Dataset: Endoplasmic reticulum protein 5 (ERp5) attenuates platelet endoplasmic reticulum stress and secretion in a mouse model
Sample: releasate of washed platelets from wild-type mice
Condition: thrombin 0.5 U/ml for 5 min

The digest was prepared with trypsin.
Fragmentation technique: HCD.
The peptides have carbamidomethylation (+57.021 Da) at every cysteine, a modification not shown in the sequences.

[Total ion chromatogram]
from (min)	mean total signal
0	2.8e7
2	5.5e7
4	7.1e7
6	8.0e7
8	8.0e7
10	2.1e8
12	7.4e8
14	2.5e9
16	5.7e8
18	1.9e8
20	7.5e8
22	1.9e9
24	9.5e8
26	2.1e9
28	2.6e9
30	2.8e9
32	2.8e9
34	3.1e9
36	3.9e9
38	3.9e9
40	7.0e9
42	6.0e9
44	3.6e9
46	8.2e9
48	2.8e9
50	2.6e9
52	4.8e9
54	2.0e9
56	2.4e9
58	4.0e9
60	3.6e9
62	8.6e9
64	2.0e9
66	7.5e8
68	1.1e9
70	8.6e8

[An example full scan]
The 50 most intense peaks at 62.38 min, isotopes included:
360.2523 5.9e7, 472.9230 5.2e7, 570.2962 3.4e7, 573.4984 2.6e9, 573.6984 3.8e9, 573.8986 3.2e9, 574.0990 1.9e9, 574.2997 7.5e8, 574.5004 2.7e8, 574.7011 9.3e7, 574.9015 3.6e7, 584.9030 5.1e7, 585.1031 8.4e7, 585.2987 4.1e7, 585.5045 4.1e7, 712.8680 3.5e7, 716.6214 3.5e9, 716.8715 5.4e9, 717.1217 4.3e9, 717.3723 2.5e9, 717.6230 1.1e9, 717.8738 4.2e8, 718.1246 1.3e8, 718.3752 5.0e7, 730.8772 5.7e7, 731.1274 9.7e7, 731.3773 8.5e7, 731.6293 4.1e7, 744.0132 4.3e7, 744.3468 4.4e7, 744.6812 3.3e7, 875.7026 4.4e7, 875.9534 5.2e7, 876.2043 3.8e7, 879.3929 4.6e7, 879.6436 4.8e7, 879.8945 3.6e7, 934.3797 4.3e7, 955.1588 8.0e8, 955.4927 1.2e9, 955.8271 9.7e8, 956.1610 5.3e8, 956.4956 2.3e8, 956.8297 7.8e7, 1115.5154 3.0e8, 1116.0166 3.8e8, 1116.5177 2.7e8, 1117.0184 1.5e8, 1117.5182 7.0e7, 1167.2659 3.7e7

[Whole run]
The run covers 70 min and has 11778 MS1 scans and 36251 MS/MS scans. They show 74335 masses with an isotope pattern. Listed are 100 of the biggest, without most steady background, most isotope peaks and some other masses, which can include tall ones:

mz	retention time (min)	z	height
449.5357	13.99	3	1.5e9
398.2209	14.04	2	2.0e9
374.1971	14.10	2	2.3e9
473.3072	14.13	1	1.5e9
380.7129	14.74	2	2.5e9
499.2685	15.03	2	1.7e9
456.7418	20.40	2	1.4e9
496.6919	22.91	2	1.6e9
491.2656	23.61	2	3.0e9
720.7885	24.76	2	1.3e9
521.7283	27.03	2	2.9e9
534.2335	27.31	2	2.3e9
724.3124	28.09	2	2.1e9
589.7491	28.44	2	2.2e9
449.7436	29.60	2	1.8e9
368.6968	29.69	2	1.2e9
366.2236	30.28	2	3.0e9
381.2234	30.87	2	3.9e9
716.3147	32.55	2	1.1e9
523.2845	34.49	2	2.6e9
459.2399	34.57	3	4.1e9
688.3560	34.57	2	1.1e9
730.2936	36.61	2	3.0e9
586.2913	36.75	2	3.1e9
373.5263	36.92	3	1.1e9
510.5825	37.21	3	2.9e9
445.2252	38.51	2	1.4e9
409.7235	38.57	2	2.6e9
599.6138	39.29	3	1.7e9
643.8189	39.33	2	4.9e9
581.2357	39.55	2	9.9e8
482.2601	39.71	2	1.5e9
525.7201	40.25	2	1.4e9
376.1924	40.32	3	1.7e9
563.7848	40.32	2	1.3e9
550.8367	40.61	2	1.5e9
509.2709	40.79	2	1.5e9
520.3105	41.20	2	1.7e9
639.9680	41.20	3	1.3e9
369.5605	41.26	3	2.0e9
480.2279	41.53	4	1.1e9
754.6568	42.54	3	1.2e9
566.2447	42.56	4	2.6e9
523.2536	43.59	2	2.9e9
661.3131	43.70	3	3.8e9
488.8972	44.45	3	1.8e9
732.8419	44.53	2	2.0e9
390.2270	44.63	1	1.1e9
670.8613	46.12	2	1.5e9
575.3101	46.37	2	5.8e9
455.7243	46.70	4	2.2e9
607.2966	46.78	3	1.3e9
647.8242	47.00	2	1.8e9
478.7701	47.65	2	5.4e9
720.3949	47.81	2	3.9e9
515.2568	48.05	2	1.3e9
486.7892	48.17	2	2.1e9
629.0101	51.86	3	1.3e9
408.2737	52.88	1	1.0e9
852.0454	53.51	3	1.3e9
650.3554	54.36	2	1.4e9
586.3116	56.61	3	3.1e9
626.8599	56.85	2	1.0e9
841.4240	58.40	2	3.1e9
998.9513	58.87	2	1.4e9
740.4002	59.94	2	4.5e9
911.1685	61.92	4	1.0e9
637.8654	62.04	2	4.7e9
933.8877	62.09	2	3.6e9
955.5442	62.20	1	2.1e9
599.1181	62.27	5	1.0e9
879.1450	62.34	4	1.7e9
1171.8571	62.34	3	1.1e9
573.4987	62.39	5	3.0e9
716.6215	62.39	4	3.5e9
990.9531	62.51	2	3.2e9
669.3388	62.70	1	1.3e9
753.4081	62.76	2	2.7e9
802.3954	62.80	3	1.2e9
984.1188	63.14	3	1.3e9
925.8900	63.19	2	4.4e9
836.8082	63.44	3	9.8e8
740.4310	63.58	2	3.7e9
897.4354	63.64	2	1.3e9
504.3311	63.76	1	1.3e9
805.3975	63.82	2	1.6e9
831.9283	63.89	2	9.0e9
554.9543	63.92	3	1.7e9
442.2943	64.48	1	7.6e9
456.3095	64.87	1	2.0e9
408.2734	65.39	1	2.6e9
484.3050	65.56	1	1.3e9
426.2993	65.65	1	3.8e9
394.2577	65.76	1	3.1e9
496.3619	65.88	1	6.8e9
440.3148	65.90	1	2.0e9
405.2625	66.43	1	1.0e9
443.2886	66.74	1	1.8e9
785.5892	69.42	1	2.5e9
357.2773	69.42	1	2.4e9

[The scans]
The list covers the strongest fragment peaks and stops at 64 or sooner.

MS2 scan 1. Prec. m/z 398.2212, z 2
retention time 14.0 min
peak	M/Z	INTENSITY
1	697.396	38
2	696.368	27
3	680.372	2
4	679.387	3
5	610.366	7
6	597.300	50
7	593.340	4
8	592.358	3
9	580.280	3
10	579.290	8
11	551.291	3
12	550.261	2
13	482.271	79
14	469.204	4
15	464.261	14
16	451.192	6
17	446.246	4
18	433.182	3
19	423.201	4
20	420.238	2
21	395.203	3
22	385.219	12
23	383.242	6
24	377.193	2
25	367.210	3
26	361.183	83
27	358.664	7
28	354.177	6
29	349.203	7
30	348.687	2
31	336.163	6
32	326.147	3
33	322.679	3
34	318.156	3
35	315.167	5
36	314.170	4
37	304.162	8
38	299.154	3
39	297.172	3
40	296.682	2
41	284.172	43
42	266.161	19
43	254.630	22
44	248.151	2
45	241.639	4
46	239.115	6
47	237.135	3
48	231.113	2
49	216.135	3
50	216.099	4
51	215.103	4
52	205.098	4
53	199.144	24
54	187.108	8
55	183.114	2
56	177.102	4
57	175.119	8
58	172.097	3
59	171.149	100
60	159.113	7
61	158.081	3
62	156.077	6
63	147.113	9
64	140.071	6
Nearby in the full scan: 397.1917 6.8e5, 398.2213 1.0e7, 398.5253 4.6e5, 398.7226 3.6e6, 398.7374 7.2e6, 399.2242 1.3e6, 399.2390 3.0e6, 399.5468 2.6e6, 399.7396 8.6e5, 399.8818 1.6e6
Call: VVDPTHK
ID confidence: secure, 99%
Peaks accounted for: 147.113: y1, 284.172: y2, 385.219: y3, 482.271: y4, 241.639: y4²⁺, 597.300: y5, 299.154: y5²⁺, 696.368: y6, 348.687: y6²⁺, 199.144: b2, 314.170: b3, 266.161: y2-H2O, 367.210: y3-H2O, 464.261: y4-H2O, 579.290: y5-H2O, 171.149: a2, 215.103: internal VD, 239.115: internal TH, 451.192: internal DPTH
Probably co-isolated: VSQVVHK (2+), giving 187.108: b2, 315.167: b3, 383.242: y3, 610.366: y5, 697.396: y6

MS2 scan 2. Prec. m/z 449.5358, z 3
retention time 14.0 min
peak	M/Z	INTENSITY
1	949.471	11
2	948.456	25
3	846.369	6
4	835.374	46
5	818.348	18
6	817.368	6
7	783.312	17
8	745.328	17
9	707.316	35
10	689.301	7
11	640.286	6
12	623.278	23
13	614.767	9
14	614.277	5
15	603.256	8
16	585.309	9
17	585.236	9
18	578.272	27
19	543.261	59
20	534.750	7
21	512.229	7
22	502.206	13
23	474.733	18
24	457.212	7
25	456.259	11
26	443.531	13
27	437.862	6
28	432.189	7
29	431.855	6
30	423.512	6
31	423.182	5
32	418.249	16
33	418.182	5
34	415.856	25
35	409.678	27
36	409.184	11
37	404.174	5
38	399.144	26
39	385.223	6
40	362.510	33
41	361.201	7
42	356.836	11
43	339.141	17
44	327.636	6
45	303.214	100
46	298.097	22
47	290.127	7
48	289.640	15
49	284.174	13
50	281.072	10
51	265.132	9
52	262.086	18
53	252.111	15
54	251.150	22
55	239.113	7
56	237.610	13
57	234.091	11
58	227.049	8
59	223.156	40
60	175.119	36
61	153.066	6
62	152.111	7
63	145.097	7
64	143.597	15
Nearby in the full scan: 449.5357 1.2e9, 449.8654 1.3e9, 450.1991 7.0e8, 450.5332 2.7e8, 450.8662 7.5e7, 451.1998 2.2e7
Call: TCHIQECDKR
ID confidence: secure, 99%
Peaks accounted for: 175.119: y1, 303.214: y2, 152.111: y2²⁺, 578.272: y4, 289.640: y4²⁺, 707.316: y5, 835.374: y6, 948.456: y7, 474.733: y7²⁺, 543.261: y8²⁺, 362.510: y8³⁺, 623.278: y9²⁺, 415.856: y9³⁺, 262.086: b2, 399.144: b3, 512.229: b4, 640.286: b5, 143.597: y2-NH3²⁺, 689.301: y5-H2O, 817.368: y6-H2O, 818.348: y6-NH3, 409.184: y6-H2O²⁺, 409.678: y6-NH3²⁺, 534.750: y8-NH3²⁺, 614.277: y9-H2O²⁺, 614.767: y9-NH3²⁺, 234.091: a2, 443.531: precursor-H2O³⁺, 223.156: internal HI-CO, 251.150: internal HI, 298.097: internal CH

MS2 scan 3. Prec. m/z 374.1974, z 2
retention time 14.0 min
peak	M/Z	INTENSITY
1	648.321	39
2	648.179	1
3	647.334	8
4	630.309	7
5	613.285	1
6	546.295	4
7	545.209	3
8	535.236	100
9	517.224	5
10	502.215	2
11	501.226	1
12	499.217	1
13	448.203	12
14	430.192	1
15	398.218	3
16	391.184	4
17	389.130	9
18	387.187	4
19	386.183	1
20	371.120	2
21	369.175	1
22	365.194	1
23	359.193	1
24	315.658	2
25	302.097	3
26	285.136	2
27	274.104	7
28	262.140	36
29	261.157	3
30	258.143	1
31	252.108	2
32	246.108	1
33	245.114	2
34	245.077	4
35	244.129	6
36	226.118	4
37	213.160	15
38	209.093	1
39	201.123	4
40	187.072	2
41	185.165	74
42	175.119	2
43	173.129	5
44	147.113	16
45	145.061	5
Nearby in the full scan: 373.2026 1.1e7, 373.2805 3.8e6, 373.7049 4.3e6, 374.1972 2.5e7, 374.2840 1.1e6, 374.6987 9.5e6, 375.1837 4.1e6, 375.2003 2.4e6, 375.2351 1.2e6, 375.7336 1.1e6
Call: VLSGEDK
ID confidence: secure, 99%
Peaks accounted for: 147.113: y1, 262.140: y2, 391.184: y3, 448.203: y4, 535.236: y5, 648.321: y6, 213.160: b2, 244.129: y2-H2O, 245.114: y2-NH3, 430.192: y4-H2O, 517.224: y5-H2O, 630.309: y6-H2O, 315.658: y6-H2O²⁺, 185.165: a2, 365.194: precursor-H2O²⁺, 145.061: internal SG, 173.129: internal LS-CO, 187.072: internal GE, 201.123: internal LS, 245.077: internal ED, 258.143: internal LSG, 274.104: internal SGE, 302.097: internal GED, 387.187: internal LSGE, 389.130: internal SGED

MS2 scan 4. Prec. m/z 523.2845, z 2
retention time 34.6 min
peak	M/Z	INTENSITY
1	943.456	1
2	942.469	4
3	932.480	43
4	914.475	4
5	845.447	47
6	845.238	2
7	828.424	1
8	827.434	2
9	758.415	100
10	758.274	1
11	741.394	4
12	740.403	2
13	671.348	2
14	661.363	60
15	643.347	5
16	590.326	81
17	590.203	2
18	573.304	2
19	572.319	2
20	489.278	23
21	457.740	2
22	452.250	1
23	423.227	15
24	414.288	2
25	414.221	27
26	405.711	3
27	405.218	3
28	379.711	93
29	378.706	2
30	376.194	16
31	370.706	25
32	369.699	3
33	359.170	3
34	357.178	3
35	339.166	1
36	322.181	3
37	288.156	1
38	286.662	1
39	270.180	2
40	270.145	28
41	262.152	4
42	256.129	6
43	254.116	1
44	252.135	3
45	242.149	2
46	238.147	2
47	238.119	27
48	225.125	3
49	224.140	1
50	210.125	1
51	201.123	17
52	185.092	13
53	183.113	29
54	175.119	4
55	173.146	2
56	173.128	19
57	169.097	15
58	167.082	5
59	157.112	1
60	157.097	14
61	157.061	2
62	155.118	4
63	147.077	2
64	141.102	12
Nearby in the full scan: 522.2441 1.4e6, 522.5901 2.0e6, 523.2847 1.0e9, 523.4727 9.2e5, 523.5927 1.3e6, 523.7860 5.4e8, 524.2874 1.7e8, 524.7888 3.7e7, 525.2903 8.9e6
Call: LSSPATLNSR
ID confidence: secure, 99%
Peaks accounted for: 175.119: y1, 262.152: y2, 376.194: y3, 489.278: y4, 590.326: y5, 661.363: y6, 758.415: y7, 379.711: y7²⁺, 845.447: y8, 423.227: y8²⁺, 932.480: y9, 201.123: b2, 288.156: b3, 359.170: y3-NH3, 572.319: y5-H2O, 573.304: y5-NH3, 286.662: y5-H2O²⁺, 643.347: y6-H2O, 322.181: y6-H2O²⁺, 740.403: y7-H2O, 741.394: y7-NH3, 370.706: y7-H2O²⁺, 827.434: y8-H2O, 828.424: y8-NH3, 414.221: y8-H2O²⁺, 914.475: y9-H2O, 457.740: y9-H2O²⁺, 183.113: b2-H2O, 270.145: b3-H2O, 173.128: a2, 141.102: internal PA-CO, 157.097: internal SP-CO, 167.082: internal SP-H2O, 169.097: internal PA, 185.092: internal SP, 238.119: internal SPA-H2O, 256.129: internal SPA, 357.178: internal SPAT

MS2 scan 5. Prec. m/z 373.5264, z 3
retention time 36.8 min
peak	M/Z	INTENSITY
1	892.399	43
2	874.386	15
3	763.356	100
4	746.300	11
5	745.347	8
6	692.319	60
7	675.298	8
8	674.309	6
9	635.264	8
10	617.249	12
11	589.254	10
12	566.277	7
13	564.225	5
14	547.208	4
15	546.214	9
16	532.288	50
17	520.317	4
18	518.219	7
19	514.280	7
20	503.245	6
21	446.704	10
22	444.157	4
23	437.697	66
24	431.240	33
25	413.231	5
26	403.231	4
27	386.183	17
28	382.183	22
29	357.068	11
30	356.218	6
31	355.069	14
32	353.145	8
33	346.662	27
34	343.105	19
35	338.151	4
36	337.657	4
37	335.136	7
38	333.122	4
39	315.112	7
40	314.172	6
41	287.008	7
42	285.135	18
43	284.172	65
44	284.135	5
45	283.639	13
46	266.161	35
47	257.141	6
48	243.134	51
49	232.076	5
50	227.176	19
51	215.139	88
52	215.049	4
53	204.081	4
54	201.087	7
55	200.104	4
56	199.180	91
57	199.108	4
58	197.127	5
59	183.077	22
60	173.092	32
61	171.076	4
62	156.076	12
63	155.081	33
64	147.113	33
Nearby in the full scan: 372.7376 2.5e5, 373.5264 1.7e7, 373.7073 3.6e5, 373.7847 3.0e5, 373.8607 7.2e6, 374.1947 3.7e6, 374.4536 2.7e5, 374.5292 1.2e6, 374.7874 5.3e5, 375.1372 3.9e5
Call: LLEACTFHK
ID confidence: secure, 99%
Peaks accounted for: 147.113: y1, 284.172: y2, 431.240: y3, 532.288: y4, 692.319: y5, 346.662: y5²⁺, 763.356: y6, 382.183: y6²⁺, 892.399: y7, 446.704: y7²⁺, 503.245: y8²⁺, 227.176: b2, 356.218: b3, 266.161: y2-H2O, 413.231: y3-H2O, 514.280: y4-H2O, 674.309: y5-H2O, 675.298: y5-NH3, 337.657: y5-H2O²⁺, 338.151: y5-NH3²⁺, 745.347: y6-H2O, 874.386: y7-H2O, 437.697: y7-H2O²⁺, 199.180: a2, 173.092: internal EA-CO, 183.077: internal EA-H2O, 201.087: internal EA, 204.081: internal AC-CO, 215.139: internal LE-CO, 232.076: internal AC, 243.134: internal LE, 257.141: internal FH-CO, 285.135: internal FH, 314.172: internal LEA, 315.112: internal ACT-H2O, 333.122: internal ACT, 386.183: internal TFH, 546.214: internal CTFH

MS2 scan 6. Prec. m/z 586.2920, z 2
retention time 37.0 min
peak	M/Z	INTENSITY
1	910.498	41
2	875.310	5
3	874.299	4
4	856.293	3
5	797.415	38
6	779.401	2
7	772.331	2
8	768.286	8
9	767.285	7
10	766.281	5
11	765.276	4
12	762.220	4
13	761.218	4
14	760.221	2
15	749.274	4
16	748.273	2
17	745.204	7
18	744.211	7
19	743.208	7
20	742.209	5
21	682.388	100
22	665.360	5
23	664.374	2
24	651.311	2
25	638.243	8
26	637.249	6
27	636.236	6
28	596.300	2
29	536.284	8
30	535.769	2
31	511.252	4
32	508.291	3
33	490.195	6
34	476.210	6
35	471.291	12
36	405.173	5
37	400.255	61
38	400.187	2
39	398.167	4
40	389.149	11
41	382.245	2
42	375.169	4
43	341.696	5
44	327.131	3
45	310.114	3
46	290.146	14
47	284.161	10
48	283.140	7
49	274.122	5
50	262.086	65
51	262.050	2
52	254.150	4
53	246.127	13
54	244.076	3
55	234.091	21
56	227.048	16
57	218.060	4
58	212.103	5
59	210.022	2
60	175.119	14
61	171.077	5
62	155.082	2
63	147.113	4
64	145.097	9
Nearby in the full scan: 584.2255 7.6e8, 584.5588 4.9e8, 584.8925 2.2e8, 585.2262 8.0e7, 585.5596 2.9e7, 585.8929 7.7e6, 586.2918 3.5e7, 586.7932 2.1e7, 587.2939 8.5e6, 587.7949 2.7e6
Call: TCLDPNAPGVK
ID confidence: secure, 99%
Peaks accounted for: 147.113: y1, 400.255: y4, 471.291: y5, 682.388: y7, 341.696: y7²⁺, 797.415: y8, 910.498: y9, 535.769: y10²⁺, 262.086: b2, 375.169: b3, 490.195: b4, 772.331: b7, 382.245: y4-H2O, 665.360: y7-NH3, 779.401: y8-H2O, 244.076: b2-H2O, 234.091: a2, 155.082: internal PG, 212.103: internal PN, 246.127: internal CL-CO, 254.150: internal PGV, 274.122: internal CL, 283.140: internal PNA, 327.131: internal DPN, 389.149: internal CLD, 398.167: internal DPNA, 536.284: internal PNAPGV

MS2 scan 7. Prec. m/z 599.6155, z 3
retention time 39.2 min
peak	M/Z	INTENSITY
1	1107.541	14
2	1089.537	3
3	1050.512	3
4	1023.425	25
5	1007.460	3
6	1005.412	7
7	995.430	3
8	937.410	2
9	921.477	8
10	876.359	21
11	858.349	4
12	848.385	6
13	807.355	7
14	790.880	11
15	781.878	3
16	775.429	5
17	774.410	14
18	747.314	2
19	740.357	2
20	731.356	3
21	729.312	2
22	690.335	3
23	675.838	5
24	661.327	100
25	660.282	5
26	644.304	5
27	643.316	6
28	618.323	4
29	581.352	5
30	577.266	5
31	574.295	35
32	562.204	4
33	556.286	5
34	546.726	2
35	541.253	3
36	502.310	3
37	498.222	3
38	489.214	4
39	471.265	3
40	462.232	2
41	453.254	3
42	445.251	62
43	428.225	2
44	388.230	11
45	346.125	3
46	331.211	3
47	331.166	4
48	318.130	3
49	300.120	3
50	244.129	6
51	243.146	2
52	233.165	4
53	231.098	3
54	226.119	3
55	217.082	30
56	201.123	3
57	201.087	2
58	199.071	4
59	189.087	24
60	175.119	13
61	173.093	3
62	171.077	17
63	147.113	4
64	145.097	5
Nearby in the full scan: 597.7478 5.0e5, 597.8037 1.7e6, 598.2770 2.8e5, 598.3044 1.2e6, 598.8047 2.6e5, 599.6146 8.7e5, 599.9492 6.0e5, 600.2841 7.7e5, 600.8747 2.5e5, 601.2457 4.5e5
Call: TDTEDKGEFLSEGGGVR
ID confidence: secure, 99%
Peaks accounted for: 175.119: y1, 331.211: y3, 388.230: y4, 445.251: y5, 574.295: y6, 661.327: y7, 331.166: y7²⁺, 774.410: y8, 921.477: y9, 1050.512: y10, 1107.541: y11, 618.323: y12²⁺, 675.838: y13²⁺, 740.357: y14²⁺, 790.880: y15²⁺, 217.082: b2, 318.130: b3, 562.204: b5, 747.314: b7, 876.359: b8, 1023.425: b9, 428.225: y5-NH3, 556.286: y6-H2O, 643.316: y7-H2O, 644.304: y7-NH3, 1089.537: y11-H2O, 731.356: y14-H2O²⁺, 781.878: y15-H2O²⁺, 199.071: b2-H2O, 300.120: b3-H2O, 729.312: b7-H2O, 858.349: b8-H2O, 1005.412: b9-H2O, 189.087: a2, 995.430: a9, 201.123: internal LS, 231.098: internal TE, 244.129: internal DK, 346.125: internal DTE, 462.232: internal KGEF

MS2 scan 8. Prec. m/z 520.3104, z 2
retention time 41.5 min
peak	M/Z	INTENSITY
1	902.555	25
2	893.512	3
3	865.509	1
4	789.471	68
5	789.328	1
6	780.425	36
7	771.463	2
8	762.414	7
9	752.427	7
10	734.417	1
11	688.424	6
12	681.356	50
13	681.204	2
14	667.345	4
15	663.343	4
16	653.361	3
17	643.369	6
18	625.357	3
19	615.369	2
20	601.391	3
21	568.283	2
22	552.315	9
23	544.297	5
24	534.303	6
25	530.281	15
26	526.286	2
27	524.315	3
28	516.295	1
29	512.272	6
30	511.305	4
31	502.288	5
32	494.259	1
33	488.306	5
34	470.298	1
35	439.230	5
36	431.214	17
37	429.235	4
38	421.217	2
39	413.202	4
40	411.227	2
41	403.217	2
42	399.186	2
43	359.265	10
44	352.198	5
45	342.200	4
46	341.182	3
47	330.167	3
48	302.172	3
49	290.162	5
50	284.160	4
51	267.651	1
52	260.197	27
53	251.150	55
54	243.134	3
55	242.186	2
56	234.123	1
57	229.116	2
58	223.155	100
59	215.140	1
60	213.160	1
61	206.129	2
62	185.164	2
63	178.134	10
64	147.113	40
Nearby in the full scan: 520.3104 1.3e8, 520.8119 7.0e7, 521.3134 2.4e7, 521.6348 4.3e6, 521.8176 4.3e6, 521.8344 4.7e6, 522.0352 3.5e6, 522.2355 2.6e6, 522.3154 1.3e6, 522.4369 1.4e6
Call: HITSLEVIK
ID confidence: secure, 99%
Peaks accounted for: 147.113: y1, 260.197: y2, 359.265: y3, 488.306: y4, 601.391: y5, 688.424: y6, 789.471: y7, 902.555: y8, 251.150: b2, 352.198: b3, 439.230: b4, 552.315: b5, 681.356: b6, 341.182: b6²⁺, 780.425: b7, 893.512: b8, 242.186: y2-H2O, 470.298: y4-H2O, 771.463: y7-H2O, 421.217: b4-H2O, 534.303: b5-H2O, 663.343: b6-H2O, 762.414: b7-H2O, 223.155: a2, 524.315: a5, 653.361: a6, 752.427: a7, 865.509: a8, 511.305: precursor-H2O²⁺, 185.164: internal VI-CO, 213.160: internal VI, 215.140: internal IT, 229.116: internal EV, 243.134: internal LE, 284.160: internal ITS-H2O, 302.172: internal ITS, 330.167: internal SLE, 342.200: internal LEV, 429.235: internal SLEV, 431.214: internal TSLE

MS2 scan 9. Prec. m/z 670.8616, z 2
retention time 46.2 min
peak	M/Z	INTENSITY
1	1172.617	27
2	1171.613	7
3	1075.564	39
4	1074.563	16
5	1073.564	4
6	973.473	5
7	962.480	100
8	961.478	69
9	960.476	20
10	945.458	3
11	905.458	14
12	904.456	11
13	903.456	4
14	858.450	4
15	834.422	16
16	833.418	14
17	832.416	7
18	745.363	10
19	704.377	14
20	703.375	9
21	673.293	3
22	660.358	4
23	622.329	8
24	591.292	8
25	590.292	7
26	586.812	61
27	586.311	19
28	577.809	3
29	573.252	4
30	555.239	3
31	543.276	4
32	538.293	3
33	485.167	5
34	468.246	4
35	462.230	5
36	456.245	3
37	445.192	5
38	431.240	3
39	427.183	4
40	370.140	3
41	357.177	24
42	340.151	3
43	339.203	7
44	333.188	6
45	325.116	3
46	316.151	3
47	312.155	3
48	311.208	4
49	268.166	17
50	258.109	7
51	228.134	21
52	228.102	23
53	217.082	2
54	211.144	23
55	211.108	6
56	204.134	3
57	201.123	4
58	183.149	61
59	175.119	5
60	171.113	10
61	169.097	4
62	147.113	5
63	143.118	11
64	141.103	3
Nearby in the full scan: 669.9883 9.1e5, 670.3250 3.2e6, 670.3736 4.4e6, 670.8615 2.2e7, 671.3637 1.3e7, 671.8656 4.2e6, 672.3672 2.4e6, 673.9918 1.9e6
Call: VAPLGAELQESAR
ID confidence: probable, 90%
Peaks accounted for: 175.119: y1, 333.188: y3, 462.230: y4, 590.292: y5, 703.375: y6, 832.416: y7, 903.456: y8, 960.476: y9, 1073.564: y10, 171.113: b2, 268.166: b3, 143.118: a2

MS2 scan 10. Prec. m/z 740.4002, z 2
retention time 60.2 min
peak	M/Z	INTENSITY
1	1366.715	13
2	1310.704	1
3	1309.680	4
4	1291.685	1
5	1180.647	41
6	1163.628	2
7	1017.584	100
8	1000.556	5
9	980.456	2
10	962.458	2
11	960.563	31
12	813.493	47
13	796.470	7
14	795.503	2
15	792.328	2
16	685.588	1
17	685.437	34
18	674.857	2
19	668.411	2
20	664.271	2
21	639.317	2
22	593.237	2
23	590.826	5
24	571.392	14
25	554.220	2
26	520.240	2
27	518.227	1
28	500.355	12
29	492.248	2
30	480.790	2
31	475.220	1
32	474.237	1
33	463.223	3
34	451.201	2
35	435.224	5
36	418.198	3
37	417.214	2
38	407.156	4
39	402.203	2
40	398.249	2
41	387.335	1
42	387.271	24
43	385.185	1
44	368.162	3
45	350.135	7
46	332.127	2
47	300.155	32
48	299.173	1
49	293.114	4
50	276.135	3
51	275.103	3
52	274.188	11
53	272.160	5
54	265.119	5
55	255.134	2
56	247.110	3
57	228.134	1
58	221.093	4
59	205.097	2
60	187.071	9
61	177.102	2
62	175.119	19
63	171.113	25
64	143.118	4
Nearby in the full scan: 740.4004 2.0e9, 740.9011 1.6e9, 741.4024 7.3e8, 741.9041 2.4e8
Call: LGEYGFQNAILVR
ID confidence: uncertain, 50%
Other possibilities: LGEYGFQNALIVR - uncertain, 50%
Peaks accounted for (top candidate): 175.119: y1, 274.188: y2, 387.271: y3, 500.355: y4, 571.392: y5, 685.437: y6, 813.493: y7, 960.563: y8, 1017.584: y9, 1180.647: y10, 590.826: y10²⁺, 1309.680: y11, 1366.715: y12, 171.113: b2, 300.155: b3, 463.223: b4, 520.240: b5, 980.456: b9, 668.411: y6-NH3, 796.470: y7-NH3, 1000.556: y9-NH3, 1163.628: y10-NH3, 1291.685: y11-H2O, 674.857: y12-H2O²⁺, 143.118: a2, 272.160: a3, 435.224: a4, 492.248: a5, 177.102: internal GF-CO, 187.071: internal GE, 205.097: internal GF, 221.093: internal YG, 265.119: internal EY-CO, 275.103: internal EY-H2O, 276.135: internal FQ, 293.114: internal EY, 299.173: internal NAI, 350.135: internal GEY, 368.162: internal YGF, 407.156: internal GEYG

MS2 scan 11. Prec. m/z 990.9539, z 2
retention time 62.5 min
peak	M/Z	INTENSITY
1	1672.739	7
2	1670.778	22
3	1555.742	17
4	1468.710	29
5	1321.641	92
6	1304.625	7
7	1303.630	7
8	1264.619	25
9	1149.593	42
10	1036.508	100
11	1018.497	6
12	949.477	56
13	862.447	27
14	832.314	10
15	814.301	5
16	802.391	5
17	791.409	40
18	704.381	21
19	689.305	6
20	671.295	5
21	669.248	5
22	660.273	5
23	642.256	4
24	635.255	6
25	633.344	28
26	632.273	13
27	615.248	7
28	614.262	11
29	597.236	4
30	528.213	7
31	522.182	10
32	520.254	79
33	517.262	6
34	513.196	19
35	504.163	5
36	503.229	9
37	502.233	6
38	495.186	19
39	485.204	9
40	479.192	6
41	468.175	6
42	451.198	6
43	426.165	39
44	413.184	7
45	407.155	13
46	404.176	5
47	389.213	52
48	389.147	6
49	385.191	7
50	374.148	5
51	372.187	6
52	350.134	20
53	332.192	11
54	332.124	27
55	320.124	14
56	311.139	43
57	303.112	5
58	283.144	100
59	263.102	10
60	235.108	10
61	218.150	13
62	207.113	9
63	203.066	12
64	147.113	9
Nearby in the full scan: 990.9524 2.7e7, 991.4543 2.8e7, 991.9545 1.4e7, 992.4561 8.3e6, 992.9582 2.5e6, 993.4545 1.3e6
Call: YFDSFGDLSSASAIMGNAK
ID confidence: secure, 99%
Peaks accounted for: 147.113: y1, 218.150: y2, 332.192: y3, 389.213: y4, 520.254: y5, 633.344: y6, 704.381: y7, 791.409: y8, 862.447: y9, 949.477: y10, 1036.508: y11, 1149.593: y12, 1264.619: y13, 1321.641: y14, 1468.710: y15, 1555.742: y16, 1670.778: y17, 311.139: b2, 426.165: b3, 513.196: b4, 660.273: b5, 832.314: b7, 372.187: y4-NH3, 503.229: y5-NH3, 1018.497: y11-H2O, 1303.630: y14-H2O, 1304.625: y14-NH3, 495.186: b4-H2O, 642.256: b5-H2O, 814.301: b7-H2O, 283.144: a2, 485.204: a4, 632.273: a5, 203.066: internal DS, 207.113: internal SF-CO, 235.108: internal SF, 263.102: internal FD, 303.112: internal MGN, 320.124: internal FGD, 332.124: internal FDS-H2O, 350.134: internal FDS, 374.148: internal MGNA, 407.155: internal DSFG

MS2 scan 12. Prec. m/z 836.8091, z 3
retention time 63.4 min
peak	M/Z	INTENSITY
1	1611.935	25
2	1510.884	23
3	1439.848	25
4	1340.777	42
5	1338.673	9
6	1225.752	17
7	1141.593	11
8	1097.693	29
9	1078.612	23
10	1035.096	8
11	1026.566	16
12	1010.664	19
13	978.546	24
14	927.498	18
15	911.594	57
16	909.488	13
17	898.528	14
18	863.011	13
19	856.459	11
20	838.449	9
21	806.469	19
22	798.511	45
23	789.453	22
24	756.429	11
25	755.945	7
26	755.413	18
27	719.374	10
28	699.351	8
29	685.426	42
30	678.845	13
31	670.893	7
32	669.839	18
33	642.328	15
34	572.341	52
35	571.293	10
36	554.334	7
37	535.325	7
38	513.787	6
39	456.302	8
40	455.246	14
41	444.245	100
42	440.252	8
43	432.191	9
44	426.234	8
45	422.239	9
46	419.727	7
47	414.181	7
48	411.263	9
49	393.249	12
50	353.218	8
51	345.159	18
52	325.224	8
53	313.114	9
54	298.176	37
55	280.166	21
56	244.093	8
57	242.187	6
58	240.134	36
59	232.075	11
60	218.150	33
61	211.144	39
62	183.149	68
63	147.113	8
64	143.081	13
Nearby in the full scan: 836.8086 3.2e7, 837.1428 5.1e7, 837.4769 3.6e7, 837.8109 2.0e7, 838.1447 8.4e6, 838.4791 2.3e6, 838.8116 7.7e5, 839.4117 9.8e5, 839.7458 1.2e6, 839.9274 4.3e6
Call: AAPLSLCALTAVDQSVLLLKPEAK
ID confidence: secure, 99%
Peaks accounted for: 147.113: y1, 218.150: y2, 444.245: y4, 572.341: y5, 685.426: y6, 798.511: y7, 911.594: y8, 456.302: y8²⁺, 1010.664: y9, 1097.693: y10, 1225.752: y11, 1340.777: y12, 670.893: y12²⁺, 1439.848: y13, 1510.884: y14, 755.945: y14²⁺, 1611.935: y15, 806.469: y15²⁺, 863.011: y16²⁺, 898.528: y17²⁺, 978.546: y18²⁺, 1035.096: y19²⁺, 1078.612: y20²⁺, 789.453: y22³⁺, 143.081: b2, 240.134: b3, 353.218: b4, 440.252: b5, 426.234: y4-H2O, 554.334: y5-H2O, 1026.566: y19-NH3²⁺, 422.239: b5-H2O, 535.325: b6-H2O, 325.224: a4, 183.149: internal PL-CO, 211.144: internal PL, 232.075: internal CA, 242.187: internal LK, 244.093: internal DQ, 280.166: internal PLS-H2O, 298.176: internal PLS, 345.159: internal LCA, 411.263: internal PLSL, 432.191: internal SLCA, 571.293: internal PLSLC, 642.328: internal PLSLCA

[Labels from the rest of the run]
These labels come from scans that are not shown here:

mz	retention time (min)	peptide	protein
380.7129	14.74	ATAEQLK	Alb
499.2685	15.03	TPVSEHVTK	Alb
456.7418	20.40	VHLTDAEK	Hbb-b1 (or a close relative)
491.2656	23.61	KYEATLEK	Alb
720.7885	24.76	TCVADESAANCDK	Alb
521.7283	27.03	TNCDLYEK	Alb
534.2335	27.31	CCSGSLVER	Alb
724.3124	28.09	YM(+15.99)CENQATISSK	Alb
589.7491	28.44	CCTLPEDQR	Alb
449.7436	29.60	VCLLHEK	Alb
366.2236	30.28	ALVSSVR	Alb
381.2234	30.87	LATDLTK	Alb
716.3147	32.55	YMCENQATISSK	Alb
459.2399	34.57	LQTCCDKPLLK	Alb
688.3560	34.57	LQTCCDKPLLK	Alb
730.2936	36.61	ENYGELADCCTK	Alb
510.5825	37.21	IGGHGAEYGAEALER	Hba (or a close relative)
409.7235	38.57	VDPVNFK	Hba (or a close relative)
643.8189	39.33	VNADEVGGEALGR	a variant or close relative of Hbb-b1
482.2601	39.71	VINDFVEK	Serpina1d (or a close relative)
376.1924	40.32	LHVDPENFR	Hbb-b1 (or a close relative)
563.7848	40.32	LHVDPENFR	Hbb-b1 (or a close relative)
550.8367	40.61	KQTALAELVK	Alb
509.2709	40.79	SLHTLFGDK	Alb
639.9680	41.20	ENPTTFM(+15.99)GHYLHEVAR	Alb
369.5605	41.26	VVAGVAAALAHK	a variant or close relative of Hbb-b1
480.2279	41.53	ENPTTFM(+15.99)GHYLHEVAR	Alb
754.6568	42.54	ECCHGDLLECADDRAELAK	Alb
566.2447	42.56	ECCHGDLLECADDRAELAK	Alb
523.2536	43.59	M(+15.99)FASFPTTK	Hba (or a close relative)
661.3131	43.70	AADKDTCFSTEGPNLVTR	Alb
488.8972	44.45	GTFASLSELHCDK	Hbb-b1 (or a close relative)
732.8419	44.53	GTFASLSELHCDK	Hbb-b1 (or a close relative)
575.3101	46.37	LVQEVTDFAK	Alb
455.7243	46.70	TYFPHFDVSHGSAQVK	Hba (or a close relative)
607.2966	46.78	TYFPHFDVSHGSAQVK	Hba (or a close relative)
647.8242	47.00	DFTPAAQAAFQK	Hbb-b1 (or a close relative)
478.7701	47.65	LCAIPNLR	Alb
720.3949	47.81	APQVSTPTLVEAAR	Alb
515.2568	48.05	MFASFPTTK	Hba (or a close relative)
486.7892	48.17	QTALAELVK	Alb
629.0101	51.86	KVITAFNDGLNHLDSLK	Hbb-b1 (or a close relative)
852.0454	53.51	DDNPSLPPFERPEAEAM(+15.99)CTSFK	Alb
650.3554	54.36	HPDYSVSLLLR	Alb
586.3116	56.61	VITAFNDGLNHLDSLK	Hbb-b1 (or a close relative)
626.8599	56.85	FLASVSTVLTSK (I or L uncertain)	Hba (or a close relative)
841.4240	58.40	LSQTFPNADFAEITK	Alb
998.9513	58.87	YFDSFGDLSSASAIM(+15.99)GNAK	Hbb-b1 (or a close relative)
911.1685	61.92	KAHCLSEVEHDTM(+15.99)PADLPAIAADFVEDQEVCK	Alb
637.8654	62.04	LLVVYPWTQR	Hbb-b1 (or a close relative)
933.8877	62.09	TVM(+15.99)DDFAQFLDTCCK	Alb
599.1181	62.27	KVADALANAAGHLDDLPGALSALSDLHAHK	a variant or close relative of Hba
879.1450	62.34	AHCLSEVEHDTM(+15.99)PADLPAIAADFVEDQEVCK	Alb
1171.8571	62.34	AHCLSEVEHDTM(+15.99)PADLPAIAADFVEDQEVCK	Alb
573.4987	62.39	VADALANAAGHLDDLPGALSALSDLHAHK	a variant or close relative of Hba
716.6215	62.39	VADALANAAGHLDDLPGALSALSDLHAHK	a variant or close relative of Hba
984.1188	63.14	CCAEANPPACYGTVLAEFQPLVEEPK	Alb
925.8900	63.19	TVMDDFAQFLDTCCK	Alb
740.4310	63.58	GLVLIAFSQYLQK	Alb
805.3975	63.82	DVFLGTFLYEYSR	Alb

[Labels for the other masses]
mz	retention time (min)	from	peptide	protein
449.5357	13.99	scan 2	TCHIQECDKR	Thbs1
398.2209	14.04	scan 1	VVDPTHK	Serpina1d (or a close relative)
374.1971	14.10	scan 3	VLSGEDK	Hba (or a close relative)
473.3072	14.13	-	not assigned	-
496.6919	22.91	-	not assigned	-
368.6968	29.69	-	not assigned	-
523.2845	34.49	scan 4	LSSPATLNSR	Trypsin (P00761) of Sus scrofa, a contaminant
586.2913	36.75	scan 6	TCLDPNAPGVK	Ppbp
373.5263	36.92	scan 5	LLEACTFHK	Tf
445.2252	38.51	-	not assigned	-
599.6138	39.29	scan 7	TDTEDKGEFLSEGGGVR	Fga
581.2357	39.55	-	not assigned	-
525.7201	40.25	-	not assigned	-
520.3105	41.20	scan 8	HITSLEVIK	Pf4
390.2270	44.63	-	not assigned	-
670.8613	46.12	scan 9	VAPLGAELQESAR	Apoa1
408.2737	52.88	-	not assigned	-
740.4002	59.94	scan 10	LGEYGFQNAILVR (I or L uncertain)	Alb
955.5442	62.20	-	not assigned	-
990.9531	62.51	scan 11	YFDSFGDLSSASAIMGNAK	Hbb-b1 (or a close relative)
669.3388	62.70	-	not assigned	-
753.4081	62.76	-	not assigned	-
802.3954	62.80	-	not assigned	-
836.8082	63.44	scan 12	AAPLSLCALTAVDQSVLLLKPEAK	Pzp
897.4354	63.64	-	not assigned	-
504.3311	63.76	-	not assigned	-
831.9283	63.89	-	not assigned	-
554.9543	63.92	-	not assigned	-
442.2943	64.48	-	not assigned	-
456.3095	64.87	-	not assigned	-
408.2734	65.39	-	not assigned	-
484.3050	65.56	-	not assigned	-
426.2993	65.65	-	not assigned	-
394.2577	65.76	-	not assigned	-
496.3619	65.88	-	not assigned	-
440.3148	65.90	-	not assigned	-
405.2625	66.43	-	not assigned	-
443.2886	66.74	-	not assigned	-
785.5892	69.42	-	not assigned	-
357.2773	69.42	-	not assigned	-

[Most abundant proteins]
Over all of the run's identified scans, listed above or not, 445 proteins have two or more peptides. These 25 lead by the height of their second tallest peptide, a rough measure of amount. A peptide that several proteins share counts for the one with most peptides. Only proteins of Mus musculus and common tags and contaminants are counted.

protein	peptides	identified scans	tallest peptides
Albumin (Alb, P07724)	228	2071	5.8e9 5.4e9 4.8e9
Hemoglobin subunit beta-1 (Hbb-b1, P02088)	72	546	4.9e9 4.7e9 3.2e9
Hemoglobin subunit alpha (Hba, P01942)	66	388	3.5e9 2.9e9 2.9e9
Trypsin (P00761, Sus scrofa), a common contaminant	28	109	5.2e9 2.6e9 2.1e8
Thrombospondin-1 (Thbs1, P35441)	118	548	2.5e9 1.5e9 8.9e8
Alpha-1-antitrypsin 1-4 (Serpina1d, Q00897)	57	305	2.0e9 1.5e9 5.7e8
Pregnancy zone protein (Pzp, Q61838)	140	448	9.8e8 9.5e8 8.7e8
Serotransferrin (Tf, Q921I1)	115	569	1.1e9 9.3e8 9.2e8
Platelet factor 4 (Pf4, Q9Z126)	14	88	1.7e9 8.5e8 8.4e8
Apolipoprotein A-I (Apoa1, Q00623)	48	317	1.5e9 8.4e8 6.8e8
Chemokine subfamily B Cys-X-Cys (Ppbp, Q9EQI5)	21	101	3.1e9 6.7e8 2.8e8
Alpha-1-antitrypsin 1-1 (Serpina1a, P07758)	10	90	8.9e8 6.2e8 4.0e8
Hemopexin (Hpx, Q91X72)	47	161	7.4e8 5.9e8 5.2e8
Serine (or cysteine) peptidase inhibitor, clade A, member 3K (Serpina3k, A0A0R4J0I1)	40	210	1.4e9 5.6e8 4.7e8
Alpha-1-antitrypsin 1-5 (Serpina1e, Q00898)	12	75	3.8e8 3.7e8 3.0e8
Transthyretin (Ttr, P07309)	12	34	5.1e8 2.6e8 2.4e8
Carboxylesterase 1C (Ces1c, P23953)	42	105	4.6e8 2.3e8 2.1e8
Actin, cytoplasmic 2 (Actg1, P63260)	30	89	2.4e8 2.3e8 1.9e8
Alpha-1-antitrypsin 1-2 (Serpina1b, P22599)	17	43	2.2e8 2.1e8 5.1e7
Apolipoprotein A-II (Apoa2, P09813)	7	42	3.8e8 1.8e8 1.6e8
Complement C3 (C3, P01027)	133	339	2.8e8 1.6e8 1.5e8
Albumin (ALB, P02769, Bos taurus), a common contaminant	60	141	2.2e8 1.6e8 1.4e8
Prothrombin (F2, P00735, Bos taurus), a common contaminant	44	106	1.5e8 1.5e8 7.9e7
Alpha-2-HS-glycoprotein (Ahsg, P29699)	18	63	1.6e8 1.5e8 1.2e8
Murinoglobulin-1 (Mug1, P28665)	78	176	1.4e8 1.4e8 8.6e7